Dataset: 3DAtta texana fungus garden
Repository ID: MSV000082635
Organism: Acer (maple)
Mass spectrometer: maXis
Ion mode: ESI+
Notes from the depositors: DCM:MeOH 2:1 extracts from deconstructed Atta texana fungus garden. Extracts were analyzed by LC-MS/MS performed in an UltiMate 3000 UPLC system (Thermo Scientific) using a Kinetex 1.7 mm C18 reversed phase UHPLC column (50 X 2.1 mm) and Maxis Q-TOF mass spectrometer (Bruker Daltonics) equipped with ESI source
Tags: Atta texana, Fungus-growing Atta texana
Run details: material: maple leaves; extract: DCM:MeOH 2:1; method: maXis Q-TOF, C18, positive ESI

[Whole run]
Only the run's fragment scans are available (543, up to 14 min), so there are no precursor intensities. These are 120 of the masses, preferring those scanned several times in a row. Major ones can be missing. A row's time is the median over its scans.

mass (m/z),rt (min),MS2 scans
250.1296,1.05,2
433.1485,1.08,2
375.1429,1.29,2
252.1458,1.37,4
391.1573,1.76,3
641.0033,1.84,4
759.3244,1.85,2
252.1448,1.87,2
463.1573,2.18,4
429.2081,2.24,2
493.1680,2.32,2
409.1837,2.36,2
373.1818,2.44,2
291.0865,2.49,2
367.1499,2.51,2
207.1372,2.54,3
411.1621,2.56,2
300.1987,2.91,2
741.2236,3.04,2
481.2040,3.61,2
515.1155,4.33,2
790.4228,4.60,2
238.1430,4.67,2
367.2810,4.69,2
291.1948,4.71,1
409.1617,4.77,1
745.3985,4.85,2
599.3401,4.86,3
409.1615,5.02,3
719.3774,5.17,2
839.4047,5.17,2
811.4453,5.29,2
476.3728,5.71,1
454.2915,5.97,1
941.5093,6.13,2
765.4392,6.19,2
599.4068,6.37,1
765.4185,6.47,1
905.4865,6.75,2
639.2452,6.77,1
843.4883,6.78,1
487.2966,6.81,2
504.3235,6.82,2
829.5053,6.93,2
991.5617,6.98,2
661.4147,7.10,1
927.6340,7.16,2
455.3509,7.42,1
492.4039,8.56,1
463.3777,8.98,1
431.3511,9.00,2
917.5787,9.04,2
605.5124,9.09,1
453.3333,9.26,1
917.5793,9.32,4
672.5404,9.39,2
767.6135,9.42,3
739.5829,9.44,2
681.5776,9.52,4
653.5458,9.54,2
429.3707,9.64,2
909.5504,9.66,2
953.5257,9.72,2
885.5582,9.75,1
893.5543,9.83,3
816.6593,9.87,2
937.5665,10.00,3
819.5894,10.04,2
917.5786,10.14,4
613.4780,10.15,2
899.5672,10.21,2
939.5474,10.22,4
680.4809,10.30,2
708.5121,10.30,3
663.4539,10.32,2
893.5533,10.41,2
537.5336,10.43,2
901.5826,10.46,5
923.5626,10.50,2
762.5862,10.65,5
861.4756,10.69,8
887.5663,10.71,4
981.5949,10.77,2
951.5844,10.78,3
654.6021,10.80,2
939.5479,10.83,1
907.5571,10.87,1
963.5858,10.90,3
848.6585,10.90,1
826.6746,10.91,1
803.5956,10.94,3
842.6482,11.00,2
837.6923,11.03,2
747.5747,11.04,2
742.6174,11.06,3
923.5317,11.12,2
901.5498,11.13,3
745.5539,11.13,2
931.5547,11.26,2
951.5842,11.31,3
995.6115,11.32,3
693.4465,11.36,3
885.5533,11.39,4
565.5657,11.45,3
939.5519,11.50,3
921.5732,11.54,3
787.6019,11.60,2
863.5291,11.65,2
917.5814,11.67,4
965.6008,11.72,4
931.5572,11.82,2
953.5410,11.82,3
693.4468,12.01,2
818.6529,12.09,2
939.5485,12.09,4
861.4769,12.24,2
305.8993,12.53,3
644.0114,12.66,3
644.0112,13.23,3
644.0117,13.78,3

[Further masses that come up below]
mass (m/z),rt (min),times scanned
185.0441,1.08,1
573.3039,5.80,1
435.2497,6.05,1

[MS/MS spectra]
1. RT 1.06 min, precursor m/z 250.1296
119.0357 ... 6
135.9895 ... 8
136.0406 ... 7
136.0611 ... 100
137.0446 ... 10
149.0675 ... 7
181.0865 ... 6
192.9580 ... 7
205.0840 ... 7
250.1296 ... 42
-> Likely formula C11H15N5O2 ([M+H]+, ion C11H16N5O2+). Estimated probability 0.83.
Peaks:
- 119.0357 C5H3N4+
- 136.0611 C5H6N5+
- 137.0446 C5H5N4O+
- 250.1296 C11H16N5O2+ (precursor)

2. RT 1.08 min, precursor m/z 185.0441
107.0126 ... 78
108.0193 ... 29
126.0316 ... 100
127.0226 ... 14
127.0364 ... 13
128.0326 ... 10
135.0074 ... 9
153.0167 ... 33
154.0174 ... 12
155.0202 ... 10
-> [M+H]+ of C8H8O5; best candidate, uncertain: Methylgallate, COC(=O)c1cc(O)c(O)c(O)c1. A better scan would help confirm this. Estimated probability 0.60.
Peaks:
- 126.0316 C6H6O3+•
Ranked candidates for C8H8O5 [M+H]+:
- 0.60 Methylgallate, COC(=O)c1cc(O)c(O)c(O)c1
- 0.40 not listed

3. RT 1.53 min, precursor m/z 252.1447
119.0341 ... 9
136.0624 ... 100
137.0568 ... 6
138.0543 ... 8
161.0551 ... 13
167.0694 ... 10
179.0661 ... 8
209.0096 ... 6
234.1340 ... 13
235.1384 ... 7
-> Likely formula C11H17N5O2 ([M+H]+, ion C11H18N5O2+). A better scan would help confirm this. Estimated probability 0.76.
Peaks:
- 119.0341 C5H3N4+
- 136.0624 C5H6N5+
- 138.0543 C7H8NO2+
- 234.1340 C11H16N5O+

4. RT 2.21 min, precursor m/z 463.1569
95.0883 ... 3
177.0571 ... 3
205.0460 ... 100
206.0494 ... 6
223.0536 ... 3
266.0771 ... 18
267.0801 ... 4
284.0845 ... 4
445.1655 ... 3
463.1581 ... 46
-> Likely formula C21H28O10 ([M+Na]+, ion C21H28NaO10+). Estimated probability 0.86.
Peaks:
- 205.0460 C9H10NaO4+
- 463.1581 C21H28NaO10+ (precursor)
Ranked candidates for C21H28O10 [M+Na]+:
- 0.39 COc1cc(C(O)C(CO)Oc2c(OC)cc(C(O)C(O)CO)cc2OC)ccc1O
- 0.61 not listed

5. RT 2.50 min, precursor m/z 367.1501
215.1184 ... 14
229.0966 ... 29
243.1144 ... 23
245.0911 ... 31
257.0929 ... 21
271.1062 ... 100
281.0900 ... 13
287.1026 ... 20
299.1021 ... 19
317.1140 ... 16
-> Likely formula C17H22N2O7 ([M+H]+, ion C17H23N2O7+). Estimated probability 0.95.
Peaks:
- 215.1184 C13H15N2O+
- 229.0966 C13H13N2O2+
- 245.0911 C13H13N2O3+
- 257.0929 C14H13N2O3+
- 271.1062 C15H15N2O3+
- 281.0900 C16H13N2O3+
- 287.1026 C15H15N2O4+
- 299.1021 C16H15N2O4+
- 317.1140 C16H17N2O5+

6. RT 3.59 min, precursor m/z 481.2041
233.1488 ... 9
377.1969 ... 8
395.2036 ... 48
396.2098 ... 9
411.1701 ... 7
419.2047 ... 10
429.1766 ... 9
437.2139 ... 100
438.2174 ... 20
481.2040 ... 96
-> Likely formula C22H34O10 ([M+Na]+, ion C22H34NaO10+). Estimated probability 0.92.
Peaks:
- 377.1969 C21H29O6+
- 395.2036 C19H32NaO7+
- 419.2047 C21H32NaO7+
- 429.1766 C20H29O10+
- 437.2139 C21H34NaO8+
- 481.2040 C22H34NaO10+ (precursor)

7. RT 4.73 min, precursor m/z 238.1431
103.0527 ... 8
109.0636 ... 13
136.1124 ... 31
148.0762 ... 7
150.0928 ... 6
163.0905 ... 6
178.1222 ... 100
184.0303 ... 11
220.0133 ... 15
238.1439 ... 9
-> Likely formula C13H19NO3 ([M+H]+, ion C13H20NO3+). A better scan would help confirm this. Estimated probability 0.82.
Peaks:
- 109.0636 C7H9O+
- 136.1124 C9H14N+
- 148.0762 C9H10NO+
- 178.1222 C11H16NO+
- 238.1439 C13H20NO3+ (precursor)

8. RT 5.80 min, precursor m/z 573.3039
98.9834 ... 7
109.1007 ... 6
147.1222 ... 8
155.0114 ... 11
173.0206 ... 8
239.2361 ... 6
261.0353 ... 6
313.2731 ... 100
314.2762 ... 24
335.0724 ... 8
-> Probably LPI 16:0, C25H49O12P, as [M+H]+. Estimated probability 0.85.
Peaks:
- 98.9834 H4O4P+
- 109.1007 C8H13+
- 173.0206 C3H10O6P+
- 239.2361 C16H31O+
- 261.0353 C6H14O9P+
- 313.2731 C19H37O3+
- 335.0724 C9H20O11P+

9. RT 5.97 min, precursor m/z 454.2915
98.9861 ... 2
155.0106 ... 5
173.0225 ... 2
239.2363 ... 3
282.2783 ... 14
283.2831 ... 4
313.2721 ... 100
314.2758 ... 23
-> [M+H]+ of LPE 16:0, C21H44NO7P (rule-based lipid annotation). Branching and the place of the chain on the backbone are not determined.
Peaks:
- 155.0106 C3H8O5P+
- 282.2783 C18H36NO+
- 313.2721 C19H37O3+

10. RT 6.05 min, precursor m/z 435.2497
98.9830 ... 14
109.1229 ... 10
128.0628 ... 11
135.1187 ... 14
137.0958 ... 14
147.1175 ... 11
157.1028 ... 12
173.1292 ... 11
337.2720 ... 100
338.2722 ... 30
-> Probably LPA 18:2, C21H39O7P, as [M+H]+. Estimated probability 0.75.
Peaks:
- 128.0628 C10H8+•
- 137.0958 C9H13O+
- 147.1175 C11H15+
- 337.2720 C21H37O3+

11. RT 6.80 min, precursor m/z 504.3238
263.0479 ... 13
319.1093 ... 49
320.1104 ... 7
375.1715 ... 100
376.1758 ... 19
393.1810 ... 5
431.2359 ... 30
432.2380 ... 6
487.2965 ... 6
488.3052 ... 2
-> [M+NH4]+ of C29H43O4P; best candidate, uncertain: CC(C)(C)c1cc2c(c(C(C)(C)C)c1)OP(=O)(O)Oc1c(cc(C(C)(C)C)cc1C(C)(C)C)C2. Estimated probability 0.61.
Peaks:
- 319.1093 C17H20O4P+
- 375.1715 C21H28O4P+
- 431.2359 C25H36O4P+
- 487.2965 C29H44O4P+
Ranked candidates for C29H43O4P [M+NH4]+:
- 0.61 CC(C)(C)c1cc2c(c(C(C)(C)C)c1)OP(=O)(O)Oc1c(cc(C(C)(C)C)cc1C(C)(C)C)C2
- 0.39 not listed

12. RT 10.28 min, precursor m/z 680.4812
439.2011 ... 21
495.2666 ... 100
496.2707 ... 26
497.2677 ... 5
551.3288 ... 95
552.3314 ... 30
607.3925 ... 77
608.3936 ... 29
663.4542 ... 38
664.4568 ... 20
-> Likely Tris(2,4-di-tert-butylphenyl)phosphate, CC(C)(C)c1ccc(OP(=O)(Oc2ccc(C(C)(C)C)cc2C(C)(C)C)Oc2ccc(C(C)(C)C)cc2C(C)(C)C)c(C(C)(C)C)c1 (C42H63O4P, [M+NH4]+). Estimated probability 0.80.
Peaks:
- 439.2011 C26H32O4P+
- 495.2666 C30H40O4P+
- 551.3288 C34H48O4P+
- 607.3925 C38H56O4P+
- 663.4542 C42H64O4P+
- 664.4568 C42H65O4P+•
Ranked candidates for C42H63O4P [M+NH4]+:
- 0.80 Tris(2,4-di-tert-butylphenyl)phosphate, CC(C)(C)c1ccc(OP(=O)(Oc2ccc(C(C)(C)C)cc2C(C)(C)C)Oc2ccc(C(C)(C)C)cc2C(C)(C)C)c(C(C)(C)C)c1
- 0.20 not listed

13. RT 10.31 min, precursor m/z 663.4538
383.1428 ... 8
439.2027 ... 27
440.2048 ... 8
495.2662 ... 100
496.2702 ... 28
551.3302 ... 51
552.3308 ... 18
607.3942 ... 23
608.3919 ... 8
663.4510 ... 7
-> Elutes with scan 12, and together they fit one molecule, C42H63O4P, as [M+NH4]+ there and [M+H]+ here. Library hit: Tris(2,4-di-tert-butylphenyl)phosphate; C42H63O4P; [M+H]+; CC(C)(C)c1ccc(OP(=O)(Oc2ccc(C(C)(C)C)cc2C(C)(C)C)Oc2ccc(C(C)(C)C)cc2C(C)(C)C)c(C(C)(C)C)c1.
Peaks:
- 439.2027 C26H32O4P+
- 495.2662 C30H40O4P+
- 551.3302 C34H48O4P+
- 663.4510 C42H64O4P+ (precursor)

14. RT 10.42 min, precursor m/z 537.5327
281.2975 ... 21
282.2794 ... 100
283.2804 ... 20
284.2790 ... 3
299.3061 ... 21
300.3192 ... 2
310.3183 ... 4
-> Likely formula C34H68N2O2 ([M+H]+, ion C34H69N2O2+). A better scan would help confirm this. Estimated probability 0.93.
Peaks:
- 282.2794 C18H36NO+
- 299.3061 C18H39N2O+
Ranked candidates for C34H68N2O2 [M+H]+:
- 0.45 N-[2-(hexadecanoylamino)ethyl]hexadecanamide, CCCCCCCCCCCCCCCC(=O)NCCNC(=O)CCCCCCCCCCCCCCC
- 0.55 not listed

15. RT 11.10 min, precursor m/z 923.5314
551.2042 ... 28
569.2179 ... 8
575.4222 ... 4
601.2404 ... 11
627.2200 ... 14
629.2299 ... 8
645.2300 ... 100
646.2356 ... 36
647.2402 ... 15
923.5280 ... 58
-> Likely formula C55H72N4O7 ([M+Na]+, ion C55H72N4NaO7+). Another ion of the same compound would help confirm this. Estimated probability 0.77.
Peaks:
- 627.2200 C35H32N4NaO6+
- 629.2299 C38H33N2O7+
- 923.5280 C55H72N4NaO7+ (precursor)

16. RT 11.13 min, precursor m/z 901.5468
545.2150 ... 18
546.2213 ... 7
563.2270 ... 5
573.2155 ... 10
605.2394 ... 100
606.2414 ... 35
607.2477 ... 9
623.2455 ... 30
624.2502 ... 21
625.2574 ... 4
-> Appears at about the same time as scan 15, and together they fit one molecule, C55H72N4O7, as [M+Na]+ there and [M+H]+ here. Tentatively C=Cc1c(C)c2cc3nc(c4c5[nH]c(cc6nc(cc1[nH]2)C(C=O)=C6CC)c(C)c5C(=O)C4(O)C(=O)OC)C(CCC(=O)OCC=C(C)CCCC(C)CCCC(C)CCCC(C)C)C3C or a related isomer (C55H72N4O7, [M+H]+). Estimated probability 0.52. Class: Tetrapyrroles and derivatives.
Peaks:
- 563.2270 C33H31N4O5+
- 573.2155 C34H29N4O5+
- 605.2394 C35H33N4O6+
- 623.2455 C35H35N4O7+

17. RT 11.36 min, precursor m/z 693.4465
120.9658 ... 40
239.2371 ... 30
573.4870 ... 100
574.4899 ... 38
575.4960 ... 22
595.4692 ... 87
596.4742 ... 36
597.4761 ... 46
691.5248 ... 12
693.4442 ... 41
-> Probably PA 34:3, C37H67O8P, as [M+Na]+. Estimated probability 0.90.
Peaks:
- 239.2371 C16H31O+
- 573.4870 C35H66NaO4+
- 595.4692 C37H64NaO4+
- 693.4442 C37H67NaO8P+ (precursor)

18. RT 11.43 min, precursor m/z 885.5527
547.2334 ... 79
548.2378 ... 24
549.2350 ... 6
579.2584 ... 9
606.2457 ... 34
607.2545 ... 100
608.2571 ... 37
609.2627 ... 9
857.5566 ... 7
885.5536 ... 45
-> Likely formula C55H72N4O6 ([M+H]+, ion C55H73N4O6+). Estimated probability 0.90.
Peaks:
- 547.2334 C33H31N4O4+
- 549.2350 C34H33N2O5+
- 579.2584 C34H35N4O5+
- 606.2457 C35H34N4O6+•
- 607.2545 C35H35N4O6+
- 857.5566 C54H73N4O5+
- 885.5536 C55H73N4O6+ (precursor)

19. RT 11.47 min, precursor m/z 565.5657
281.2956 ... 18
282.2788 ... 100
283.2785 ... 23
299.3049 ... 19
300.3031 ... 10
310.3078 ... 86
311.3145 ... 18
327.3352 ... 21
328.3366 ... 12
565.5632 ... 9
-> [M+H]+ of C36H72N2O2; probably N-[2-(hexadecanoylamino)ethyl]octadecanamide, CCCCCCCCCCCCCCCCCC(=O)NCCNC(=O)CCCCCCCCCCCCCCC or a near isomer. Estimated probability 0.74. Class: Fatty Acyls. A better scan would help confirm this.
Peaks:
- 281.2956 C18H37N2+
- 282.2788 C18H36NO+
- 299.3049 C18H39N2O+
- 327.3352 C20H43N2O+
- 565.5632 C36H73N2O2+ (precursor)

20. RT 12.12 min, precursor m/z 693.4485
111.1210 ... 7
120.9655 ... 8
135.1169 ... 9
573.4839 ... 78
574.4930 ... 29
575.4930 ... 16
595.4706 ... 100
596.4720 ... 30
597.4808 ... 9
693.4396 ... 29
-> [M+Na]+ of PA 34:3, C37H67O8P. Estimated probability 0.92.
Peaks:
- 135.1169 C10H15+
- 573.4839 C35H66NaO4+
- 595.4706 C37H64NaO4+
- 597.4808 C37H66NaO4+
- 693.4396 C37H67NaO8P+ (precursor)

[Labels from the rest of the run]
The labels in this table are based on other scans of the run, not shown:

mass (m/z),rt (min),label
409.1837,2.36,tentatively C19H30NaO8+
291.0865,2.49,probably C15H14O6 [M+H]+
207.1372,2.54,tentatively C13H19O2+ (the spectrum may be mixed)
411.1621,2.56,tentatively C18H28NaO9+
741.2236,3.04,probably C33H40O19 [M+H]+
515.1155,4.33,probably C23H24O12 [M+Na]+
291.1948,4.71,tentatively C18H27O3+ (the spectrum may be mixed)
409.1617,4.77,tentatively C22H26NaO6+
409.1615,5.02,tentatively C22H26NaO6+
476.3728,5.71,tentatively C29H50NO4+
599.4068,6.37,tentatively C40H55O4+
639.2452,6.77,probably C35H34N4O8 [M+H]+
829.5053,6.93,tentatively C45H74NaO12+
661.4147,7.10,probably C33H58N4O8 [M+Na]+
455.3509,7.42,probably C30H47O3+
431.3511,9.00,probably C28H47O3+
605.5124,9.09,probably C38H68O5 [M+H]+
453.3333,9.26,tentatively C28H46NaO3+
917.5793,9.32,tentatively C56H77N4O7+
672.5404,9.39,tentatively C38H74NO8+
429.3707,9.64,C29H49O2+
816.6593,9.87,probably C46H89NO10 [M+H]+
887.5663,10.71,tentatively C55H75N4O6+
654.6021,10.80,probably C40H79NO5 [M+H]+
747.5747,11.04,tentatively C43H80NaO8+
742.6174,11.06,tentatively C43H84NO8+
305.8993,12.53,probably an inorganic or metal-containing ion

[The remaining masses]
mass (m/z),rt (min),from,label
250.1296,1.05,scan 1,probably C11H15N5O2 [M+H]+
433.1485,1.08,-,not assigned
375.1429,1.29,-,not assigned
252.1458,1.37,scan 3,probably C11H17N5O2 [M+H]+
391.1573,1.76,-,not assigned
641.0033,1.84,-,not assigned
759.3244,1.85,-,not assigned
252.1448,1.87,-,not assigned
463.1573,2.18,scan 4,probably C21H28O10 [M+Na]+
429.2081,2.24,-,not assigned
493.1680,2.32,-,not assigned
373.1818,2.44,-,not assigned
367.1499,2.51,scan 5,probably C17H22N2O7 [M+H]+
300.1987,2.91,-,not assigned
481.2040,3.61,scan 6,probably C22H34O10 [M+Na]+
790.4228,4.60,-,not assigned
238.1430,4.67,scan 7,probably C13H19NO3 [M+H]+
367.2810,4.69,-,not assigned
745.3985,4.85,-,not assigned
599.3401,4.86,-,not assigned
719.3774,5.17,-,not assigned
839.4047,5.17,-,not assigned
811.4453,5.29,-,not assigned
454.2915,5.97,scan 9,"LPE 16:0, C21H44NO7P [M+H]+"
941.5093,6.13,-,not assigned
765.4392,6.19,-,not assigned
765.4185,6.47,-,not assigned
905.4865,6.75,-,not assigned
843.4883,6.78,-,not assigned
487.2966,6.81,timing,"probably [M+H]+ of the molecule that gives 504.3235 (C29H43O4P), usually a lab contaminant"
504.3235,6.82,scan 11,"tentatively CC(C)(C)c1cc2c(c(C(C)(C)C)c1)OP(=O)(O)Oc1c(cc(C(C)(C)C)cc1C(C)(C)C)C2, C29H43O4P [M+NH4]+, usually a lab contaminant"
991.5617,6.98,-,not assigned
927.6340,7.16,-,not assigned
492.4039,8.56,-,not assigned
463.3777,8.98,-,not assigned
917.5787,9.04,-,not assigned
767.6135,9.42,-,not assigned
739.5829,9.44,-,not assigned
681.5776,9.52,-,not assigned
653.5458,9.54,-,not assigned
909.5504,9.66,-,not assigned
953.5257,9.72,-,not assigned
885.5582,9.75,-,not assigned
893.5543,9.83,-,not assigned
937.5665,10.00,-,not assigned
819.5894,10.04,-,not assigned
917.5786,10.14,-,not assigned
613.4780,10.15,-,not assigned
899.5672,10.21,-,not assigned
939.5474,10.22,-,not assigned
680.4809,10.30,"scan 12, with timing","probably [M+NH4]+ of the molecule that gives 663.4539 (putatively Tris(2,4-di-tert-butylphenyl)phosphate), usually a lab contaminant"
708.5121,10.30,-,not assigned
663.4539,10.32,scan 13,"putatively Tris(2,4-di-tert-butylphenyl)phosphate, C42H63O4P [M+H]+, usually a lab contaminant"
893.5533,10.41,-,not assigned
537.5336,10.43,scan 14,probably C34H68N2O2 [M+H]+
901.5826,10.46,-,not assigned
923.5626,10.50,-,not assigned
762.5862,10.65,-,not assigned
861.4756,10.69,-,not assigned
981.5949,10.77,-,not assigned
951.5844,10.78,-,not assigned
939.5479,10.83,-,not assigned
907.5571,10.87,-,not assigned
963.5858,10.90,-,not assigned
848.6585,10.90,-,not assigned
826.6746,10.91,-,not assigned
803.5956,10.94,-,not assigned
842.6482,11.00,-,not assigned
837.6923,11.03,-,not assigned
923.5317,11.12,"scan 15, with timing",probably [M+Na]+ of the molecule that gives 901.5498 (C55H72N4O7)
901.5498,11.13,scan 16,"tentatively C=Cc1c(C)c2cc3nc(c4c5[nH]c(cc6nc(cc1[nH]2)C(C=O)=C6CC)c(C)c5C(=O)C4(O)C(=O)OC)C(CCC(=O)OCC=C(C)CCCC(C)CCCC(C)CCCC(C)C)C3C or an isomer, C55H72N4O7 [M+H]+"
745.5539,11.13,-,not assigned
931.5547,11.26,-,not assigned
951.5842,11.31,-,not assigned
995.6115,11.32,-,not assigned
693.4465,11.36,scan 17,"likely PA 34:3, C37H67O8P [M+Na]+"
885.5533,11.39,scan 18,probably C55H72N4O6 [M+H]+
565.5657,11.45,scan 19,"likely N-[2-(hexadecanoylamino)ethyl]octadecanamide or an isomer, C36H72N2O2 [M+H]+, usually a lab contaminant"
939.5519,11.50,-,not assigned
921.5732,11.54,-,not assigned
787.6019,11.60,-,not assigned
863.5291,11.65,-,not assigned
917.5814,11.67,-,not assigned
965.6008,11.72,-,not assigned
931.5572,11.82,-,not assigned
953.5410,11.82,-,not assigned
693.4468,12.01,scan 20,"PA 34:3, C37H67O8P [M+Na]+"
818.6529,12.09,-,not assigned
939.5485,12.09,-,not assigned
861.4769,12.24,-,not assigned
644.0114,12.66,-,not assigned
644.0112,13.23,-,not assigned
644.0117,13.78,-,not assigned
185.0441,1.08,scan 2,"tentatively Methylgallate, C8H8O5 [M+H]+"
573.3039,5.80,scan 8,"likely LPI 16:0, C25H49O12P [M+H]+"
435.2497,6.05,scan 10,"likely LPA 18:2, C21H39O7P [M+H]+"

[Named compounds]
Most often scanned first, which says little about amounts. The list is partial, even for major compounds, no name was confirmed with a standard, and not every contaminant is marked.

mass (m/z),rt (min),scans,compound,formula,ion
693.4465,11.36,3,likely PA 34:3,C37H67O8P,[M+Na]+
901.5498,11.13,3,tentatively C=Cc1c(C)c2cc3nc(c4c5[nH]c(cc6nc(cc1[nH]2)C(C=O)=C6CC)c(C)c5C(=O)C4(O)C(=O)OC)C(CCC(=O)OCC=C(C)CCCC(C)CCCC(C)CCCC(C)C)C3C or an isomer,C55H72N4O7,[M+H]+
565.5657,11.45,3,"likely N-[2-(hexadecanoylamino)ethyl]octadecanamide or an isomer, usually a lab contaminant",C36H72N2O2,[M+H]+
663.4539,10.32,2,"putatively Tris(2,4-di-tert-butylphenyl)phosphate, usually a lab contaminant",C42H63O4P,[M+H]+
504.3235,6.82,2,"tentatively CC(C)(C)c1cc2c(c(C(C)(C)C)c1)OP(=O)(O)Oc1c(cc(C(C)(C)C)cc1C(C)(C)C)C2, usually a lab contaminant",C29H43O4P,[M+NH4]+
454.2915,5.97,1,LPE 16:0,C21H44NO7P,[M+H]+
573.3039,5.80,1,likely LPI 16:0,C25H49O12P,[M+H]+
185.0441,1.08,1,tentatively Methylgallate,C8H8O5,[M+H]+
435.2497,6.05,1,likely LPA 18:2,C21H39O7P,[M+H]+